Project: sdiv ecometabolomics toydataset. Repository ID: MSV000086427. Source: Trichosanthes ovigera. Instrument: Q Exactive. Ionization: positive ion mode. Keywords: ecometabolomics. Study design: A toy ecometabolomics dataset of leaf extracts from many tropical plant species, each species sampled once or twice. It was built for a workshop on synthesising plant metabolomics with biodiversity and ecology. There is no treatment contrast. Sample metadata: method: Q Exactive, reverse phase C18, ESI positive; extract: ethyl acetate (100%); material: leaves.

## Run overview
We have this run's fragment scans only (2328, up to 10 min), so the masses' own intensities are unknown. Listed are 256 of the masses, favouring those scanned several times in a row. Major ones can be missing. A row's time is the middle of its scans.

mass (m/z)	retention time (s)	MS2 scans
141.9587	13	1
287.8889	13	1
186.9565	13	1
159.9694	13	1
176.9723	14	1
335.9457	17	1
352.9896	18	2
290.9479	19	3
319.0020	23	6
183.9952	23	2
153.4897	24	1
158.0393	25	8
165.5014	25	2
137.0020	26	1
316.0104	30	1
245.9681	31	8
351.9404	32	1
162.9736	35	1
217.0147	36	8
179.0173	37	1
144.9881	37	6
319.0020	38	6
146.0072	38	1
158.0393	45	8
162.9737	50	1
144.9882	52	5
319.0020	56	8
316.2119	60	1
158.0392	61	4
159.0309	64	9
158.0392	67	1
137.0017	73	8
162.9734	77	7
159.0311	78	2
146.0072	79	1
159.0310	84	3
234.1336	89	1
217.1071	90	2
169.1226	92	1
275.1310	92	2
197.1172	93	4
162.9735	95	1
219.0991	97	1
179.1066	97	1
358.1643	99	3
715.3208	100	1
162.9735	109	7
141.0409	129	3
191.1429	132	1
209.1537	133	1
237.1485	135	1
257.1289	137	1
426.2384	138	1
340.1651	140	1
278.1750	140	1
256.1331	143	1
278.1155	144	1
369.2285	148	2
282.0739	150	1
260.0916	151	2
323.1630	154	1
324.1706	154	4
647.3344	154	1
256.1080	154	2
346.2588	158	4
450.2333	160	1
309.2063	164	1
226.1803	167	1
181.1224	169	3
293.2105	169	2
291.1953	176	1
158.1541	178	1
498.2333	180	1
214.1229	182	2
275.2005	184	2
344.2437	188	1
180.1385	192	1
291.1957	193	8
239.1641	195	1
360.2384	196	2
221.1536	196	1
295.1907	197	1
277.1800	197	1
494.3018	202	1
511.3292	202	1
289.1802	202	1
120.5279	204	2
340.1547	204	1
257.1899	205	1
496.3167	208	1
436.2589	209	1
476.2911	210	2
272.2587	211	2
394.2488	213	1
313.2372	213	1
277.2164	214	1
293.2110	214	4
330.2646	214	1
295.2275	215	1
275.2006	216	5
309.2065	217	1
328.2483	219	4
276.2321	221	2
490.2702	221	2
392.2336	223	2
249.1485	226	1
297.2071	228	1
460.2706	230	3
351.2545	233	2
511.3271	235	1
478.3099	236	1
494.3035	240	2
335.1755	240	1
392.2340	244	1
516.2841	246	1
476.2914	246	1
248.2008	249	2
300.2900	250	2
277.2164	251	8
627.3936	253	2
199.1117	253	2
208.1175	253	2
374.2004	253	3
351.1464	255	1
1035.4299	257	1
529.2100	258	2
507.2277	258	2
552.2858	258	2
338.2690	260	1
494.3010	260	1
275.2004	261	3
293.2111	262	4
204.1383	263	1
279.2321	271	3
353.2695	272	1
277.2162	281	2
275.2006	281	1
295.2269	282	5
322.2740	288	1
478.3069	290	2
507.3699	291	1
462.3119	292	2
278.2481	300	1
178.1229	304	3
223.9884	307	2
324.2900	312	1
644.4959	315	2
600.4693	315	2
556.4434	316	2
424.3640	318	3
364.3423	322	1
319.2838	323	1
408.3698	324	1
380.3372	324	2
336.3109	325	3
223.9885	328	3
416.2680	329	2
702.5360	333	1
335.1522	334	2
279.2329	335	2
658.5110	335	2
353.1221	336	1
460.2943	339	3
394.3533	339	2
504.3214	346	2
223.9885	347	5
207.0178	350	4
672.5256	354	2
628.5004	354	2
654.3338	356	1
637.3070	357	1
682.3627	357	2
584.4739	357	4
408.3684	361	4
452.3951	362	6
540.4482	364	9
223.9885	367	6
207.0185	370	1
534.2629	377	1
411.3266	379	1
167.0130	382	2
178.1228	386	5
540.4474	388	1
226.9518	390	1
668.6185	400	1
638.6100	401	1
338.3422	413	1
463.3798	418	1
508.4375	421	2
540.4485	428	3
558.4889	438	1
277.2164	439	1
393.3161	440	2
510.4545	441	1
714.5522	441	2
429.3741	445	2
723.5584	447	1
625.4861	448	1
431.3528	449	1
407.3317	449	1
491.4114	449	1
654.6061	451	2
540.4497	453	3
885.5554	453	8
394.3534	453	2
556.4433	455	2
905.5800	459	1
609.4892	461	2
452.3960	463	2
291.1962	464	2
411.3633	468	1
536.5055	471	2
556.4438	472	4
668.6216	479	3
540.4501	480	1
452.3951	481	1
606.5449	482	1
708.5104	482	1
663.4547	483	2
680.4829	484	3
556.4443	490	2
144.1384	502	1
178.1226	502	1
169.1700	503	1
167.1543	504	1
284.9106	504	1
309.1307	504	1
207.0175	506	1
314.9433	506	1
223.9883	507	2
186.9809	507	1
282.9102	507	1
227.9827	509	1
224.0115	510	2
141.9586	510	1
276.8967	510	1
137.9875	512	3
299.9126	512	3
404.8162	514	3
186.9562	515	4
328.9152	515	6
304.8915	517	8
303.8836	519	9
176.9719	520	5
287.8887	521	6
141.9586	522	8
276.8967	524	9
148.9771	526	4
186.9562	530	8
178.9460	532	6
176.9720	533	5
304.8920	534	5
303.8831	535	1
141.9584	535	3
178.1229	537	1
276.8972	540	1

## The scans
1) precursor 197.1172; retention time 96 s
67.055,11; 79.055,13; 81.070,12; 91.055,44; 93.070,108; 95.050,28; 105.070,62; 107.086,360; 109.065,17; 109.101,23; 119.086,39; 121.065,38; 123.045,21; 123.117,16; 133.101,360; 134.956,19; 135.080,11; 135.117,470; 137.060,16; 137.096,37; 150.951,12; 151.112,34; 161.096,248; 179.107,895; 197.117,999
Neutral formula C11H16O3 ([M+H]+); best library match Loliolide, SMILES CC1(C)CC(O)CC2(C)OC(=O)C=C12.
Peaks: 79.055 = C6H7+; 81.070 = C6H9+; 91.055 = C7H7+; 93.070 = C7H9+; 95.050 = C6H7O+; 105.070 = C8H9+ (C3H8O3 lost); 107.086 = C8H11+ (C3H6O3 lost); 109.065 = C7H9O+ (C4H8O2 lost); 109.101 = C8H13+ (C3H4O3 lost); 119.086 = C9H11+ (C2H6O3 lost); 121.065 = C8H9O+ (C3H8O2 lost); 123.045 = C7H7O2+ (C4H10O lost); 123.117 = C9H15+ (C2H2O3 lost); 133.101 = C10H13+ (CH2O2 + H2O lost); 135.080 = C9H11O+ (C2H6O2 lost); 135.117 = C10H15+ (CH2O3 lost); 137.060 = C8H9O2+ (C3H8O lost); 137.096 = C9H13O+ (C2H4O2 lost); 151.112 = C10H15O+ (CH2O2 lost); 161.096 = C11H13O+ (2 H2O lost); 179.107 = C11H15O2+ (H2O lost); 197.117 = precursor

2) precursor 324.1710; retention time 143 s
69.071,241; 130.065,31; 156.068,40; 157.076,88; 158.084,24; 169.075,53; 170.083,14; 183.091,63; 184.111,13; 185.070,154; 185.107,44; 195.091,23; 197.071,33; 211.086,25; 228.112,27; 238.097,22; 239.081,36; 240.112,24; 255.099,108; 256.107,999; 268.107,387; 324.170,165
[M+H]+ of neoechinulin A (C19H21N3O2); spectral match. C=CC(C)(C)c1[nH]c2ccccc2c1C=C1NC(=O)C(C)NC1=O Could also be C=CC(C)(C)c1[nH]c2ccccc2c1Cc1[nH]c(=O)c(C)nc1O. Belongs to Carboxylic acids and derivatives.
Peaks: 69.071 = C5H9+; 130.065 = C9H8N+; 157.076 = C10H9N2+; 183.091 = C12H11N2+; 185.070 = C11H9N2O+; 195.091 = C13H11N2+; 197.071 = C12H9N2O+; 211.086 = C13H11N2O+; 228.112 = C13H14N3O+ (C6H8O lost); 238.097 = C14H12N3O+ (C5H10O lost); 239.081 = C14H11N2O2+ (C5H11N lost); 256.107 = C14H14N3O2+ (C5H8 lost); 268.107 = C15H14N3O2+ (C4H8 lost); 324.170 = precursor

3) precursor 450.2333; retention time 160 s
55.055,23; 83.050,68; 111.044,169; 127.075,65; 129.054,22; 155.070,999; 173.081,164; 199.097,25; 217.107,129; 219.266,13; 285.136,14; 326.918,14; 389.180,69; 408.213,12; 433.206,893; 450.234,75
[M+NH4]+ of C20H32O10, probably 1,4,7,14,17,20-hexaoxacyclohexacosane-8,13,21,26-tetrone, O=C1CCCCC(=O)OCCOCCOC(=O)CCCCC(=O)OCCOCCO1. Confidence 0.72.
Peaks: 83.050 = C5H7O+; 111.044 = C6H7O2+; 127.075 = C7H11O2+; 155.070 = C8H11O3+; 173.081 = C8H13O4+; 217.107 = C10H17O5+; 389.180 = C18H29O9+ (C2H7NO lost); 433.206 = C20H33O10+ (NH3 lost); 450.234 = precursor
Structure candidates for C20H32O10 [M+NH4]+, most likely first: 1,4,7,14,17,20-hexaoxacyclohexacosane-8,13,21,26-tetrone, O=C1CCCCC(=O)OCCOCCOC(=O)CCCCC(=O)OCCOCCO1: 72%; something else: 28%

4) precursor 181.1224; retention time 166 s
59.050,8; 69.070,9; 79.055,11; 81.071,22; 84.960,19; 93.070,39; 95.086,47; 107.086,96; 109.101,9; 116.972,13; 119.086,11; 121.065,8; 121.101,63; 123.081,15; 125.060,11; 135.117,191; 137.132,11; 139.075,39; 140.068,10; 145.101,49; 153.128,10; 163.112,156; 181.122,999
[M+H]+, C11H16O2, CC1(C)CCCC2(C)OC(=O)C=C12, Dihydroactinidiolide [level 2] Stereochemistry is not determined. Compound class: Organoheterocyclic compounds > Benzofurans.
Peaks: 59.050 = C3H7O+; 69.070 = C5H9+; 81.071 = C6H9+; 93.070 = C7H9+ (C4H8O2 lost); 95.086 = C7H11+ (C4H6O2 lost); 107.086 = C8H11+ (C3H6O2 lost); 109.101 = C8H13+ (C3H4O2 lost); 119.086 = C9H11+ (C2H6O2 lost); 121.101 = C9H13+ (C2H4O2 lost); 123.081 = C8H11O+ (C3H6O lost); 125.060 = C7H9O2+ (C4H8 lost); 135.117 = C10H15+ (CH2O2 lost); 137.132 = C10H17+ (CO2 lost); 139.075 = C8H11O2+ (C3H6 lost); 145.101 = C11H13+ (2 H2O lost); 153.128 = C10H17O+ (CO lost); 163.112 = C11H15O+ (H2O lost); 181.122 = precursor

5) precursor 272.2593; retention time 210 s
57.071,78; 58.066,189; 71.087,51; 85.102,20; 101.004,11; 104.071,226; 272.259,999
[M+H]+ of C16H33NO2; probably 2-(Dodecyldimethylammonio)acetate, CCCCCCCCCCCC[N+](C)(C)CC(=O)[O-] or a near isomer. Confidence 0.82. Class: Carboxylic acids and derivatives.
Peaks: 57.071 = C4H9+; 58.066 = C3H8N+; 71.087 = C5H11+; 85.102 = C6H13+; 104.071 = C4H10NO2+; 272.259 = precursor

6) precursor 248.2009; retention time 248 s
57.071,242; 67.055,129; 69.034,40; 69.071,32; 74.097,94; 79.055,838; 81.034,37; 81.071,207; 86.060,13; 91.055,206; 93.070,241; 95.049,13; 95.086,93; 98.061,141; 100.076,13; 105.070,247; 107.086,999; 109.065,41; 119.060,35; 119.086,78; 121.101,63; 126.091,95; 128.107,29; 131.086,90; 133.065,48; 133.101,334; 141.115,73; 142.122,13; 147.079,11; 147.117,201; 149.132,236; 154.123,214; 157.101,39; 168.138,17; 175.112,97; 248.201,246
Likely the lipid FA 12:4 amide of isobutylamine (C16H25NO, [M+H]+). Confidence 0.73.
Peaks: 57.071 = C4H9+; 67.055 = C5H7+; 69.034 = C4H5O+; 74.097 = C4H12N+; 79.055 = C6H7+; 81.071 = C6H9+; 91.055 = C7H7+; 93.070 = C7H9+; 95.086 = C7H11+; 98.061 = C5H8NO+; 105.070 = C8H9+; 107.086 = C8H11+; 109.065 = C7H9O+; 119.086 = C9H11+; 121.101 = C9H13+; 126.091 = C7H12NO+; 131.086 = C10H11+; 133.065 = C9H9O+; 133.101 = C10H13+; 147.117 = C11H15+; 149.132 = C11H17+ (C5H9NO lost); 154.123 = C9H16NO+ (C7H10 lost); 175.112 = C12H15O+ (C4H11N lost); 248.201 = precursor

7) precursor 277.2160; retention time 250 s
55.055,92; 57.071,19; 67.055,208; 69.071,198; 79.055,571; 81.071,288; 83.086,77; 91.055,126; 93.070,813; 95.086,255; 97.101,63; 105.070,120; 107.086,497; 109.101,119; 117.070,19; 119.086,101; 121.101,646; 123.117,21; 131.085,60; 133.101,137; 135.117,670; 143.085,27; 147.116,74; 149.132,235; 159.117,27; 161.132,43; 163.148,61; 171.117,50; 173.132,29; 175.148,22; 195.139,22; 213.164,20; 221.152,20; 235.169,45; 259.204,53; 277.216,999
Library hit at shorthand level: FA 18:3;O | C18H30O3 | [M+H-H2O]+. Only the carbons, unsaturation and extra oxygens of the chain are known.
Peaks: 55.055 = C4H7+; 57.071 = C4H9+; 67.055 = C5H7+; 69.071 = C5H9+; 79.055 = C6H7+; 81.071 = C6H9+; 83.086 = C6H11+; 91.055 = C7H7+; 93.070 = C7H9+; 95.086 = C7H11+; 97.101 = C7H13+; 105.070 = C8H9+; 107.086 = C8H11+; 109.101 = C8H13+; 117.070 = C9H9+; 119.086 = C9H11+; 121.101 = C9H13+; 123.117 = C9H15+; 131.085 = C10H11+; 133.101 = C10H13+; 135.117 = C10H15+; 143.085 = C11H11+; 147.116 = C11H15+; 149.132 = C11H17+; 159.117 = C12H15+; 161.132 = C12H17+; 163.148 = C12H19+; 175.148 = C13H19+; 235.169 = C15H23O2+ (C3H6 lost); 277.216 = precursor

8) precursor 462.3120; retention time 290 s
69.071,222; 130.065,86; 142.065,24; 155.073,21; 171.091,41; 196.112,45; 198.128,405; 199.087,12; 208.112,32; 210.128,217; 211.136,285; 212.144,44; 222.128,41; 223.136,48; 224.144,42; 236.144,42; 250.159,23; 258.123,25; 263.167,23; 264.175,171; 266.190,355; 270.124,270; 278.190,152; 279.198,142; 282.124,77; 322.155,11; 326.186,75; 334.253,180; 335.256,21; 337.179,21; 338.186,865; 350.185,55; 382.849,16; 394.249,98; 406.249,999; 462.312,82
C29H39N3O2, seen as [M+H]+. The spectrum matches echinulin, C=CC(C)(C)c1[nH]c2c(CC=C(C)C)cc(CC=C(C)C)cc2c1CC1NC(=O)C(C)NC1=O (MSI level 2). A positional isomer or stereoisomer could give the same spectrum.
Peaks: 130.065 = C9H8N+ indolylmethyl (quinolinium); 142.065 = C10H8N+; 171.091 = C11H11N2+; 196.112 = C14H14N+; 198.128 = C14H16N+; 208.112 = C15H14N+; 210.128 = C15H16N+; 211.136 = C15H17N+•; 212.144 = C15H18N+; 222.128 = C16H16N+; 224.144 = C16H18N+; 236.144 = C17H18N+; 250.159 = C18H20N+; 264.175 = C19H22N+; 266.190 = C19H24N+; 270.124 = C15H16N3O2+; 278.190 = C20H24N+; 279.198 = C20H25N+•; 282.124 = C16H16N3O2+; 326.186 = C19H24N3O2+; 334.253 = C24H32N+; 338.186 = C20H24N3O2+; 394.249 = C24H32N3O2+ (C5H8 lost); 406.249 = C25H32N3O2+ (C4H8 lost); 462.312 = precursor

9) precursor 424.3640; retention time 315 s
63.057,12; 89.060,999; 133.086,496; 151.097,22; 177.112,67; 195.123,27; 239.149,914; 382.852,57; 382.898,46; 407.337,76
[M+NH4]+ of C22H46O6; probably Laureth-5, CCCCCCCCCCCCOCCOCCOCCOCCOCCO or a near isomer. Confidence 0.77.
Peaks: 239.149 = C10H23O6+; 407.337 = C22H47O6+ (NH3 lost)
Structure candidates for C22H46O6 [M+NH4]+, most likely first: Laureth-5, CCCCCCCCCCCCOCCOCCOCCOCCOCCO: 24%; CCCCCCCCCCC(C)OCCOCCOCCOCCOCCO: 17%; CCCCCCCCCC(CC)OCCOCCOCCOCCOCCO: 9%; CCCCCCCC(CCCC)OCCOCCOCCOCCOCCO: 4%; something else: 46%

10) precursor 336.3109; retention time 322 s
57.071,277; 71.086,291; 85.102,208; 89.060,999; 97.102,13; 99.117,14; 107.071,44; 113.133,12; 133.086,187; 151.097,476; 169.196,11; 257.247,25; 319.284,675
[M+NH4]+ of C18H38O4; probably Triethylene Glycol Monododecyl Ether, CCCCCCCCCCCCOCCOCCOCCO or a near isomer. Confidence 0.78. Class: Organooxygen compounds.
Peaks: 57.071 = C4H9+; 71.086 = C5H11+; 85.102 = C6H13+; 107.071 = C4H11O3+; 151.097 = C6H15O4+; 319.284 = C18H39O4+ (NH3 lost)

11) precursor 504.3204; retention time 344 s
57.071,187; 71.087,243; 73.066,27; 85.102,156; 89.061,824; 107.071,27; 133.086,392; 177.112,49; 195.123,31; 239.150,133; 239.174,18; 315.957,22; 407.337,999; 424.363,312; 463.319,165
[M+NH4]+ of C22H46O9S; probably C12-alkyl-5-ethoxy-sulfate, CCCCCCCCCCCCOCCOCCOCCOCCOCCOS(=O)(=O)O or a near isomer. Confidence 0.71.
Peaks: 57.071 = C4H9+; 71.087 = C5H11+; 85.102 = C6H13+; 89.061 = C4H9O2+; 133.086 = C6H13O3+; 177.112 = C8H17O4+; 239.150 = C10H23O6+; 407.337 = C22H47O6+ (H3NO3S lost)

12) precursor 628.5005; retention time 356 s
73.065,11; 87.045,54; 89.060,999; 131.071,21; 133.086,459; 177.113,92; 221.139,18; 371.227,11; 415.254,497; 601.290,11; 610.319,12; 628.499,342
Tentatively CCCCCCCCCCCCCCOCCOCCOCCOCCOCCOCCOCCOCCOCCO or a related isomer (C32H66O10, [M+NH4]+). Confidence 0.66. Class: Organooxygen compounds.
Peaks: 87.045 = C4H7O2+; 89.060 = C4H9O2+; 133.086 = C6H13O3+; 177.113 = C8H17O4+; 415.254 = C18H39O10+; 628.499 = precursor

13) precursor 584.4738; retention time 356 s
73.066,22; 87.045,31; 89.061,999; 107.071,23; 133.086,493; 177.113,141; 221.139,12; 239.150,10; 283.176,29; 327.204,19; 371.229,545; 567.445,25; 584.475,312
Tentatively CCCCCCCCCCCCCCOCCOCCOCCOCCOCCOCCOCCOCCO or a related isomer (C30H62O9, [M+NH4]+). Confidence 0.60. Class: Organooxygen compounds.
Peaks: 89.061 = C4H9O2+; 133.086 = C6H13O3+; 177.113 = C8H17O4+; 371.229 = C16H35O9+; 584.475 = precursor

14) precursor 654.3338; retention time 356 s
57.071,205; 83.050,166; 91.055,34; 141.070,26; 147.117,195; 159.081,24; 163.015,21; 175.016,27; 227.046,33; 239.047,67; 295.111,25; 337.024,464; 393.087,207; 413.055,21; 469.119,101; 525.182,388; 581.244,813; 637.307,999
[M+NH4]+ of C33H50O8P2; best candidate, uncertain: CC(C)(C)c1ccc(OP2(=O)OCC3(CO2)COP(=O)(Oc2ccc(C(C)(C)C)cc2C(C)(C)C)OC3)c(C(C)(C)C)c1. Confidence 0.66. Class: Organic phosphoric acids and derivatives.
Peaks: 57.071 = C4H9+; 83.050 = C5H7O+; 147.117 = C11H15+; 239.047 = C11H12O4P+; 337.024 = C11H15O8P2+; 393.087 = C15H23O8P2+; 469.119 = C21H27O8P2+; 525.182 = C25H35O8P2+; 581.244 = C29H43O8P2+ (C4H11N lost); 637.307 = C33H51O8P2+ (NH3 lost)
Structure candidates for C33H50O8P2 [M+NH4]+, most likely first: CC(C)(C)c1ccc(OP2(=O)OCC3(CO2)COP(=O)(Oc2ccc(C(C)(C)C)cc2C(C)(C)C)OC3)c(C(C)(C)C)c1: 66%; something else: 34%

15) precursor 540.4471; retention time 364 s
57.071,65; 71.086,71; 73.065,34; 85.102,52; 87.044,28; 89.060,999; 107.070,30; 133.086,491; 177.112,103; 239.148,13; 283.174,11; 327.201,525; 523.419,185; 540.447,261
Tentatively CCCCCCCCCCCCCCOCCOCCOCCOCCOCCOCCOCCO or a related isomer (C28H58O8, [M+NH4]+). Confidence 0.61. Class: Organooxygen compounds.
Peaks: 57.071 = C4H9+; 71.086 = C5H11+; 85.102 = C6H13+; 327.201 = C14H31O8+; 523.419 = C28H59O8+ (NH3 lost); 540.447 = precursor

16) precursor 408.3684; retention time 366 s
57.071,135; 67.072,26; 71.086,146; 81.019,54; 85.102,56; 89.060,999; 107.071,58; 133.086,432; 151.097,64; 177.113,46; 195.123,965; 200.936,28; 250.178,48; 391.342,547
Tentatively 2-[2-[2-(2-tetradecoxyethoxy)ethoxy]ethoxy]ethanol, CCCCCCCCCCCCCCOCCOCCOCCOCCO or a related isomer (C22H46O5, [M+NH4]+). Confidence 0.69.
Peaks: 57.071 = C4H9+; 71.086 = C5H11+; 85.102 = C6H13+; 107.071 = C4H11O3+; 151.097 = C6H15O4+; 195.123 = C8H19O5+; 391.342 = C22H47O5+ (NH3 lost)

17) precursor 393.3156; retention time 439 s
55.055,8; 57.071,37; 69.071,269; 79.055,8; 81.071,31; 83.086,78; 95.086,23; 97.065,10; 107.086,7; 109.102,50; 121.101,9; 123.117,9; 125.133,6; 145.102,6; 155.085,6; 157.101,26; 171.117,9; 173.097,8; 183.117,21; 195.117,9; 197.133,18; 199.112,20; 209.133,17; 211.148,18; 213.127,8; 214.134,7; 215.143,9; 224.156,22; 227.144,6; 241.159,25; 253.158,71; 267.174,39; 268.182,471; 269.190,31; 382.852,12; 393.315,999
[M+H]+ of C28H40O; best candidate, uncertain: Ergosta-4,6,8(14),22-tetraen-3-one, CC(C)C(C)C=CC(C)C1CCC2=C3C=CC4=CC(=O)CCC4(C)C3CCC21C. Confidence 0.68.
Peaks: 57.071 = C4H9+; 69.071 = C5H9+; 81.071 = C6H9+; 83.086 = C6H11+; 95.086 = C7H11+; 109.102 = C8H13+; 157.101 = C12H13+; 183.117 = C14H15+; 199.112 = C14H15O+; 241.159 = C17H21O+; 253.158 = C18H21O+; 267.174 = C19H23O+; 268.182 = C19H24O+•; 269.190 = C19H25O+; 393.315 = precursor
Structure candidates for C28H40O [M+H]+, most likely first: Ergosta-4,6,8(14),22-tetraen-3-one, CC(C)C(C)C=CC(C)C1CCC2=C3C=CC4=CC(=O)CCC4(C)C3CCC21C: 68%; something else: 32%

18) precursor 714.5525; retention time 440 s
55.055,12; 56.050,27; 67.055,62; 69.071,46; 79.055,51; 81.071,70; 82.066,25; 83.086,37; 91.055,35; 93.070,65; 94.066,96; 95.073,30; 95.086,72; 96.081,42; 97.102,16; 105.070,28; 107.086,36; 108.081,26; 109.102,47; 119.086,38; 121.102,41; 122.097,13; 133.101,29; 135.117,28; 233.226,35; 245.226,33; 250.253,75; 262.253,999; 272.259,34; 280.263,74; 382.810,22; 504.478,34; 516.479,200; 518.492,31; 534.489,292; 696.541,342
Tentatively the lipid HexCer 34:2;O3 (C40H75NO9, [M+H]+). Confidence 0.62.
Peaks: 67.055 = C5H7+; 69.071 = C5H9+; 79.055 = C6H7+; 81.071 = C6H9+; 93.070 = C7H9+; 94.066 = C6H8N+; 95.086 = C7H11+; 96.081 = C6H10N+; 109.102 = C8H13+; 121.102 = C9H13+; 250.253 = C17H32N+; 262.253 = C18H32N+; 280.263 = C18H34NO+; 516.479 = C34H62NO2+; 534.489 = C34H64NO3+; 696.541 = C40H74NO8+ (H2O lost)

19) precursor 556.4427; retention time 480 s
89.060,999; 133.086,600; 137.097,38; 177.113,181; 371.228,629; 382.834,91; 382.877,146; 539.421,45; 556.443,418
Tentatively Octaethylene glycol monododecyl ether, CCCCCCCCCCCCOCCOCCOCCOCCOCCOCCOCCOCCO or a related isomer (C28H58O9, [M+NH4]+). Confidence 0.53. Class: Organooxygen compounds.
Peaks: 89.060 = C4H9O2+; 133.086 = C6H13O3+; 177.113 = C8H17O4+; 371.228 = C16H35O9+; 556.443 = precursor
Structure candidates for C28H58O9 [M+NH4]+, most likely first: Octaethylene glycol monododecyl ether, CCCCCCCCCCCCOCCOCCOCCOCCOCCOCCOCCOCCO: 43%; something else: 57%

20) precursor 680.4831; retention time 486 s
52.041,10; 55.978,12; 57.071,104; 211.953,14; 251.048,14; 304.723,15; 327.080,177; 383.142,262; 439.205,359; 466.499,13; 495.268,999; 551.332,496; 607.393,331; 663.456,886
[M+NH4]+ of C42H63O4P, probably Tris(2,4-di-tert-butylphenyl)phosphate, CC(C)(C)c1ccc(OP(=O)(Oc2ccc(C(C)(C)C)cc2C(C)(C)C)Oc2ccc(C(C)(C)C)cc2C(C)(C)C)c(C(C)(C)C)c1. Confidence 0.84.
Peaks: 383.142 = C22H24O4P+; 439.205 = C26H32O4P+; 495.268 = C30H40O4P+; 551.332 = C34H48O4P+; 607.393 = C38H56O4P+ (C4H11N lost); 663.456 = C42H64O4P+ (NH3 lost)
Structure candidates for C42H63O4P [M+NH4]+, most likely first: Tris(2,4-di-tert-butylphenyl)phosphate, CC(C)(C)c1ccc(OP(=O)(Oc2ccc(C(C)(C)C)cc2C(C)(C)C)Oc2ccc(C(C)(C)C)cc2C(C)(C)C)c(C(C)(C)C)c1: 84%; something else: 16%

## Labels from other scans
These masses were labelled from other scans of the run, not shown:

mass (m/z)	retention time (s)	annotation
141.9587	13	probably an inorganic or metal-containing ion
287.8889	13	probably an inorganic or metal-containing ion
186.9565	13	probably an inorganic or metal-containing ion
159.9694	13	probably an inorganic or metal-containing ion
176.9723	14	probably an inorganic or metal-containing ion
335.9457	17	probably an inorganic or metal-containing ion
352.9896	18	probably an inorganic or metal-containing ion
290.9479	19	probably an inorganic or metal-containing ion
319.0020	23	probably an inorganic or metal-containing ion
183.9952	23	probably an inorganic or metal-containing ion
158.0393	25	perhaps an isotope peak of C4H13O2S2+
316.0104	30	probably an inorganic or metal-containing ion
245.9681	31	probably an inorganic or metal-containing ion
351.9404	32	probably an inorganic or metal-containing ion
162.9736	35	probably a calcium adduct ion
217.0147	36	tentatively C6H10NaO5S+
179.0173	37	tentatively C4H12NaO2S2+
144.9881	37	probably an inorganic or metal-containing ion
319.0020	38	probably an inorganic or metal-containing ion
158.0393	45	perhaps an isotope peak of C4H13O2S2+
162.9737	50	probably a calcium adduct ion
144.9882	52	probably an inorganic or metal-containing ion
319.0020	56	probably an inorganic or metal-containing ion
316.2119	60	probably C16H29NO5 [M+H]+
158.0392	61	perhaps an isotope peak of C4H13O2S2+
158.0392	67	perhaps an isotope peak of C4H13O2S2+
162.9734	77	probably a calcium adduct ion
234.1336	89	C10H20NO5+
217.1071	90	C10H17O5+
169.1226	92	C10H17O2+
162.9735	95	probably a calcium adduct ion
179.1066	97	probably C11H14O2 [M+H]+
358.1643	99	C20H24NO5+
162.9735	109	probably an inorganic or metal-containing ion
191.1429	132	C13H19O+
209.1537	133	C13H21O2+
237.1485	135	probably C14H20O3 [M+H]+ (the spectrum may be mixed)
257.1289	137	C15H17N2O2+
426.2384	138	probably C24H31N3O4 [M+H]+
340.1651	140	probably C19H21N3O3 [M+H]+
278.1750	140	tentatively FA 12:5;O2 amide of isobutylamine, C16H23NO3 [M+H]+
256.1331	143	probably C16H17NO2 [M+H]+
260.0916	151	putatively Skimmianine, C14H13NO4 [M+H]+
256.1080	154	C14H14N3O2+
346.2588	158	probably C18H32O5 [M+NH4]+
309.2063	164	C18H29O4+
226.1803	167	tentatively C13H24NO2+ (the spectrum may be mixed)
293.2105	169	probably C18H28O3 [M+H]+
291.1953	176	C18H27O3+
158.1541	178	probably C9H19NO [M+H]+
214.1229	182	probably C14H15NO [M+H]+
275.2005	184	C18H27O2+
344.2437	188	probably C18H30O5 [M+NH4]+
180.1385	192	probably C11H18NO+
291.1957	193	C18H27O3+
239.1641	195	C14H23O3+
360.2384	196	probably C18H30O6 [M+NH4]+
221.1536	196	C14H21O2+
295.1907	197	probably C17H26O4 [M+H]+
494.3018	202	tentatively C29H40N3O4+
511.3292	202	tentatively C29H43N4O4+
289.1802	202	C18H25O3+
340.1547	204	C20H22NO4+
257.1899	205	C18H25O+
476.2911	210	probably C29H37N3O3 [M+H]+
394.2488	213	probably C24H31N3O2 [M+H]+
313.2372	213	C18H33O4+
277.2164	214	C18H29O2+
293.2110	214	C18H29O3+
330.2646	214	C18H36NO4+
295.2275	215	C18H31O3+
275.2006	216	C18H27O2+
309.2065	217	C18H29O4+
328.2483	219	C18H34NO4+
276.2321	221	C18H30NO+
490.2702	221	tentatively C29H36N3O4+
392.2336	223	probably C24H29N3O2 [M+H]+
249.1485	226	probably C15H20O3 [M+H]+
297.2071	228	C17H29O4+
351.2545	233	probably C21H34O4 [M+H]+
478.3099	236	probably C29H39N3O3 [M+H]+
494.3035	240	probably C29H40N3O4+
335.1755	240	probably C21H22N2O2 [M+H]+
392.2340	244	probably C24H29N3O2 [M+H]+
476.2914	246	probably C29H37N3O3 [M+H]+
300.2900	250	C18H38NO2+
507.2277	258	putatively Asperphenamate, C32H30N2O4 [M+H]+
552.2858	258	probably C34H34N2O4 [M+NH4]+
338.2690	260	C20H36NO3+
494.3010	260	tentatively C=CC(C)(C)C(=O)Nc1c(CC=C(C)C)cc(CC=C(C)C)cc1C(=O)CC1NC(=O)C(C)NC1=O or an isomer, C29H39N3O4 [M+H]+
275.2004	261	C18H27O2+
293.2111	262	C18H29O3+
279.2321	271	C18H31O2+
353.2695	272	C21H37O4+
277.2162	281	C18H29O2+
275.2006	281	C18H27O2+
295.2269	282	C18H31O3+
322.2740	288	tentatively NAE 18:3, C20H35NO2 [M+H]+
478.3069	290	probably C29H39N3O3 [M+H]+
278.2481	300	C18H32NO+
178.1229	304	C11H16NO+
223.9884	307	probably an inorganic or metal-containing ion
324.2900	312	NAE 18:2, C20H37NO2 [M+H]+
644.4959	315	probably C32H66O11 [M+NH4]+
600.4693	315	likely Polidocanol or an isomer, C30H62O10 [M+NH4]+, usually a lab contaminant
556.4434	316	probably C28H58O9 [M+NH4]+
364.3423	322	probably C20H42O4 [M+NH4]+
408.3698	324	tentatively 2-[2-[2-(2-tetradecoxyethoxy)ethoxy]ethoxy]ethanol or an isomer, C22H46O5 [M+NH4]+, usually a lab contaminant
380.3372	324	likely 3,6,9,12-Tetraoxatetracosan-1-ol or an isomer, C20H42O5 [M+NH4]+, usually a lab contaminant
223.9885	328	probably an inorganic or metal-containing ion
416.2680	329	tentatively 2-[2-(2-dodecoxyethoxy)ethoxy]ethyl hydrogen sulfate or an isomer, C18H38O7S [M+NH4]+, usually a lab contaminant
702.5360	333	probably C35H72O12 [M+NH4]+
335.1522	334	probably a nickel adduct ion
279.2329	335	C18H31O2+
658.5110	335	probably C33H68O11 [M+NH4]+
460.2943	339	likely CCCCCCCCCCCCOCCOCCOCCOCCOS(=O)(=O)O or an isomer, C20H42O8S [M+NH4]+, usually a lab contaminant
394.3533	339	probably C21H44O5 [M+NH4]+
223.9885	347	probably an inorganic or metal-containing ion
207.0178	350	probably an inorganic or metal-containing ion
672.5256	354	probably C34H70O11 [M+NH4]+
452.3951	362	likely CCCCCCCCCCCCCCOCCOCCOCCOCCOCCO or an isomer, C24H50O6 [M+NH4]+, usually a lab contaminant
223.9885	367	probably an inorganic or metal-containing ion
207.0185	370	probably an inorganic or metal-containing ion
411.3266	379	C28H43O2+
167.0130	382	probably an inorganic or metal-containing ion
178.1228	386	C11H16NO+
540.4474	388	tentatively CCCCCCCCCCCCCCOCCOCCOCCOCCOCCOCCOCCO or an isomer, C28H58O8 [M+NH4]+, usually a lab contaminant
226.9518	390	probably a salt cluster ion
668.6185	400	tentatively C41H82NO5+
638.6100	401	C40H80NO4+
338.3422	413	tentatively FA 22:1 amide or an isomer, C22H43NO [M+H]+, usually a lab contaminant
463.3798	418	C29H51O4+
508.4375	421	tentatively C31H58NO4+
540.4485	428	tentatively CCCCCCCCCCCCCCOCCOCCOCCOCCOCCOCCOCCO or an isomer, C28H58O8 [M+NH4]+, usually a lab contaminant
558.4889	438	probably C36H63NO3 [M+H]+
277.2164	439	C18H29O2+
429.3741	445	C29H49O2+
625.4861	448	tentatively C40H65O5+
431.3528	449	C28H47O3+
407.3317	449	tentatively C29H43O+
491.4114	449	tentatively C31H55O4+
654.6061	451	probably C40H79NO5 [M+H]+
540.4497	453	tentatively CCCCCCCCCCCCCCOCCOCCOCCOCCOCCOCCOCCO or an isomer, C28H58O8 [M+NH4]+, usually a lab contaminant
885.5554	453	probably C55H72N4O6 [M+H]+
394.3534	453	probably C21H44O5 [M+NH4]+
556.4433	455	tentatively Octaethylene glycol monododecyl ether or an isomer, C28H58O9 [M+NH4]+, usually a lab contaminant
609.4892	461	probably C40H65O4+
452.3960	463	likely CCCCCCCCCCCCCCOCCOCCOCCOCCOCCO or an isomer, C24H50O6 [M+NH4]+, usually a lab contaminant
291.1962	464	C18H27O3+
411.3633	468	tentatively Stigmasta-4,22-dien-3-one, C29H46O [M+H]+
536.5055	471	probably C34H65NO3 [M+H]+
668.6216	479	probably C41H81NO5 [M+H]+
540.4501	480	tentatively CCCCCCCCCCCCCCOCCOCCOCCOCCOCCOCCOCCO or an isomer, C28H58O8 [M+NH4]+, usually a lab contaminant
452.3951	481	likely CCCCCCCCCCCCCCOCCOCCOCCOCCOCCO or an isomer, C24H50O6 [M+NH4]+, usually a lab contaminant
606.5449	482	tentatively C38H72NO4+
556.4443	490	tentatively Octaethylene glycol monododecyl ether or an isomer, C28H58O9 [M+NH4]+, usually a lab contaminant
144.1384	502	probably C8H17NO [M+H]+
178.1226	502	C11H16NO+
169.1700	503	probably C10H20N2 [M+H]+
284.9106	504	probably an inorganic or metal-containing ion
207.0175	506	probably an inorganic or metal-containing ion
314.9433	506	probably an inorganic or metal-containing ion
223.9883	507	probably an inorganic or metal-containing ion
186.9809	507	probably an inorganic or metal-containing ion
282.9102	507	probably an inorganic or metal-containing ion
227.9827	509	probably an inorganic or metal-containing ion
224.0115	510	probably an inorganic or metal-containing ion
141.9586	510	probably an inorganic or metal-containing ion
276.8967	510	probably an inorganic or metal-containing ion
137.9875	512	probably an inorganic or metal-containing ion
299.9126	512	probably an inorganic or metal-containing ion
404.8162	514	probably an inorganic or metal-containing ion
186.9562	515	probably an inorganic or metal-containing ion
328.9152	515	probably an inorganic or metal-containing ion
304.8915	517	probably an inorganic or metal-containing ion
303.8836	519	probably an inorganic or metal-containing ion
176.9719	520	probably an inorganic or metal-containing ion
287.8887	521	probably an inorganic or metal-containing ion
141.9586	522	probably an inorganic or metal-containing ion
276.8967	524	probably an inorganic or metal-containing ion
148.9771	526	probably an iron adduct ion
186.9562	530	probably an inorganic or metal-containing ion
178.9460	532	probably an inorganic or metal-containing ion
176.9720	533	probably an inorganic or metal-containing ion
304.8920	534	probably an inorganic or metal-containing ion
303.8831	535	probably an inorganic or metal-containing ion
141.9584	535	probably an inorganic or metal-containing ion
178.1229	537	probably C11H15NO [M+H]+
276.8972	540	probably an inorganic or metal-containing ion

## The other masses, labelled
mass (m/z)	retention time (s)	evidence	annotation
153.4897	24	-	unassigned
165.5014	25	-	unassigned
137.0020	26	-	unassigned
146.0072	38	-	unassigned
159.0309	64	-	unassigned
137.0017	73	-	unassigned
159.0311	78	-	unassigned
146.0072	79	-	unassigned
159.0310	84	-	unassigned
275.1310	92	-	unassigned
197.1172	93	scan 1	putatively Loliolide, C11H16O3 [M+H]+
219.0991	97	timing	probably [M+Na]+ of the molecule that gives 197.1172 (putatively Loliolide)
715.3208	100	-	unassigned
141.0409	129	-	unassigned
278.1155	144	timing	probably [M+Na]+ of the molecule that gives 256.1331 (C16H17NO2)
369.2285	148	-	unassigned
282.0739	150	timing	probably [M+Na]+ of the molecule that gives 260.0916 (putatively Skimmianine)
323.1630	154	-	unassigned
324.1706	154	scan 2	putatively neoechinulin A or an isomer, C19H21N3O2 [M+H]+
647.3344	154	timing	probably [2M+H]+ of the molecule that gives 324.1706 (putatively neoechinulin A or an isomer)
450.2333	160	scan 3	likely 1,4,7,14,17,20-hexaoxacyclohexacosane-8,13,21,26-tetrone, C20H32O10 [M+NH4]+, usually a lab contaminant
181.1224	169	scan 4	putatively Dihydroactinidiolide, C11H16O2 [M+H]+
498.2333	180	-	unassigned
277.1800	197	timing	probably [M+H-H2O]+ of the molecule that gives 295.1907 (C17H26O4)
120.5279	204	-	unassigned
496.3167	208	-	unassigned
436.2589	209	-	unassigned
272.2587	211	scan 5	likely 2-(Dodecyldimethylammonio)acetate or an isomer, C16H33NO2 [M+H]+, usually a lab contaminant
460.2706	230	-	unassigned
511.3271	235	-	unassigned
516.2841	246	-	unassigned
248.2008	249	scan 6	likely FA 12:4 amide of isobutylamine, C16H25NO [M+H]+
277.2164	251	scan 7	putatively FA 18:3;O, C18H30O3 [M+H-H2O]+
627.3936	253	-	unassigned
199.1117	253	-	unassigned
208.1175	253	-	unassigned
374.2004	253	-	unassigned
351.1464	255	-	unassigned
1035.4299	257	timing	probably [2M+Na]+ of the molecule that gives 507.2277 (putatively Asperphenamate)
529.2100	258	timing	probably [M+Na]+ of the molecule that gives 507.2277 (putatively Asperphenamate)
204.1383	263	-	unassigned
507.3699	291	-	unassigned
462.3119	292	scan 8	putatively echinulin, C29H39N3O2 [M+H]+
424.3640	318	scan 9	likely Laureth-5 or an isomer, C22H46O6 [M+NH4]+, usually a lab contaminant
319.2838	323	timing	probably [M+H]+ of the molecule that gives 336.3109 (likely Triethylene Glycol Monododecyl Ether or an isomer), usually a lab contaminant
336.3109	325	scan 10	likely Triethylene Glycol Monododecyl Ether or an isomer, C18H38O4 [M+NH4]+, usually a lab contaminant
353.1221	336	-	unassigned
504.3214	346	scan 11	likely C12-alkyl-5-ethoxy-sulfate or an isomer, C22H46O9S [M+NH4]+, usually a lab contaminant
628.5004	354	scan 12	tentatively CCCCCCCCCCCCCCOCCOCCOCCOCCOCCOCCOCCOCCOCCO or an isomer, C32H66O10 [M+NH4]+, usually a lab contaminant
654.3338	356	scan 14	tentatively CC(C)(C)c1ccc(OP2(=O)OCC3(CO2)COP(=O)(Oc2ccc(C(C)(C)C)cc2C(C)(C)C)OC3)c(C(C)(C)C)c1, C33H50O8P2 [M+NH4]+, usually a lab contaminant
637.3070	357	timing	probably [M+H]+ of the molecule that gives 654.3338 (C33H50O8P2), usually a lab contaminant
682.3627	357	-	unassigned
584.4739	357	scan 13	tentatively CCCCCCCCCCCCCCOCCOCCOCCOCCOCCOCCOCCOCCO or an isomer, C30H62O9 [M+NH4]+, usually a lab contaminant
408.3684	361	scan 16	tentatively 2-[2-[2-(2-tetradecoxyethoxy)ethoxy]ethoxy]ethanol or an isomer, C22H46O5 [M+NH4]+, usually a lab contaminant
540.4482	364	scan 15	tentatively CCCCCCCCCCCCCCOCCOCCOCCOCCOCCOCCOCCO or an isomer, C28H58O8 [M+NH4]+, usually a lab contaminant
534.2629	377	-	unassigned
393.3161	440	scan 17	tentatively Ergosta-4,6,8(14),22-tetraen-3-one, C28H40O [M+H]+
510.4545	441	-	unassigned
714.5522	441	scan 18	tentatively HexCer 34:2;O3, C40H75NO9 [M+H]+
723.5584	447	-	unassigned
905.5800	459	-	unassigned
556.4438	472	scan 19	tentatively Octaethylene glycol monododecyl ether or an isomer, C28H58O9 [M+NH4]+, usually a lab contaminant
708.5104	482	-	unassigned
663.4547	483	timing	probably [M+H]+ of the molecule that gives 680.4829 (likely Tris(2,4-di-tert-butylphenyl)phosphate), usually a lab contaminant
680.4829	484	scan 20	likely Tris(2,4-di-tert-butylphenyl)phosphate, C42H63O4P [M+NH4]+, usually a lab contaminant
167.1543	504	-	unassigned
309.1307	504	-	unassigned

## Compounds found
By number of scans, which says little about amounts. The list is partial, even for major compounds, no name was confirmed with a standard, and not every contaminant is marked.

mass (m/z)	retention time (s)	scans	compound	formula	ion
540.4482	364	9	tentatively CCCCCCCCCCCCCCOCCOCCOCCOCCOCCOCCOCCO or an isomer, usually a lab contaminant	C28H58O8	[M+NH4]+
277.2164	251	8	putatively FA 18:3;O	C18H30O3	[M+H-H2O]+
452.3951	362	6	likely CCCCCCCCCCCCCCOCCOCCOCCOCCOCCO or an isomer, usually a lab contaminant	C24H50O6	[M+NH4]+
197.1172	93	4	putatively Loliolide	C11H16O3	[M+H]+
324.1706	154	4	putatively neoechinulin A or an isomer	C19H21N3O2	[M+H]+
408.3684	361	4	tentatively 2-[2-[2-(2-tetradecoxyethoxy)ethoxy]ethoxy]ethanol or an isomer, usually a lab contaminant	C22H46O5	[M+NH4]+
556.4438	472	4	tentatively Octaethylene glycol monododecyl ether or an isomer, usually a lab contaminant	C28H58O9	[M+NH4]+
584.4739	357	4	tentatively CCCCCCCCCCCCCCOCCOCCOCCOCCOCCOCCOCCOCCO or an isomer, usually a lab contaminant	C30H62O9	[M+NH4]+
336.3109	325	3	likely Triethylene Glycol Monododecyl Ether or an isomer, usually a lab contaminant	C18H38O4	[M+NH4]+
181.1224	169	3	putatively Dihydroactinidiolide	C11H16O2	[M+H]+
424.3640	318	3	likely Laureth-5 or an isomer, usually a lab contaminant	C22H46O6	[M+NH4]+
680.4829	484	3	likely Tris(2,4-di-tert-butylphenyl)phosphate, usually a lab contaminant	C42H63O4P	[M+NH4]+
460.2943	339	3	likely CCCCCCCCCCCCOCCOCCOCCOCCOS(=O)(=O)O or an isomer, usually a lab contaminant	C20H42O8S	[M+NH4]+
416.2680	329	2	tentatively 2-[2-(2-dodecoxyethoxy)ethoxy]ethyl hydrogen sulfate or an isomer, usually a lab contaminant	C18H38O7S	[M+NH4]+
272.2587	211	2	likely 2-(Dodecyldimethylammonio)acetate or an isomer, usually a lab contaminant	C16H33NO2	[M+H]+
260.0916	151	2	putatively Skimmianine	C14H13NO4	[M+H]+
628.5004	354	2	tentatively CCCCCCCCCCCCCCOCCOCCOCCOCCOCCOCCOCCOCCOCCO or an isomer, usually a lab contaminant	C32H66O10	[M+NH4]+
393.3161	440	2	tentatively Ergosta-4,6,8(14),22-tetraen-3-one	C28H40O	[M+H]+
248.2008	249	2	likely FA 12:4 amide of isobutylamine	C16H25NO	[M+H]+
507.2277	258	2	putatively Asperphenamate	C32H30N2O4	[M+H]+
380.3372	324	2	likely 3,6,9,12-Tetraoxatetracosan-1-ol or an isomer, usually a lab contaminant	C20H42O5	[M+NH4]+
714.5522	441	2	tentatively HexCer 34:2;O3	C40H75NO9	[M+H]+
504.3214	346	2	likely C12-alkyl-5-ethoxy-sulfate or an isomer, usually a lab contaminant	C22H46O9S	[M+NH4]+
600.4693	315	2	likely Polidocanol or an isomer, usually a lab contaminant	C30H62O10	[M+NH4]+
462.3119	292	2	putatively echinulin	C29H39N3O2	[M+H]+
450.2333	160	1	likely 1,4,7,14,17,20-hexaoxacyclohexacosane-8,13,21,26-tetrone, usually a lab contaminant	C20H32O10	[M+NH4]+
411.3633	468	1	tentatively Stigmasta-4,22-dien-3-one	C29H46O	[M+H]+
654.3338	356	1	tentatively CC(C)(C)c1ccc(OP2(=O)OCC3(CO2)COP(=O)(Oc2ccc(C(C)(C)C)cc2C(C)(C)C)OC3)c(C(C)(C)C)c1, usually a lab contaminant	C33H50O8P2	[M+NH4]+
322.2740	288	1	tentatively NAE 18:3	C20H35NO2	[M+H]+
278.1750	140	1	tentatively FA 12:5;O2 amide of isobutylamine	C16H23NO3	[M+H]+
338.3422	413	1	tentatively FA 22:1 amide or an isomer, usually a lab contaminant	C22H43NO	[M+H]+
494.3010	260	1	tentatively C=CC(C)(C)C(=O)Nc1c(CC=C(C)C)cc(CC=C(C)C)cc1C(=O)CC1NC(=O)C(C)NC1=O or an isomer	C29H39N3O4	[M+H]+
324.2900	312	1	NAE 18:2	C20H37NO2	[M+H]+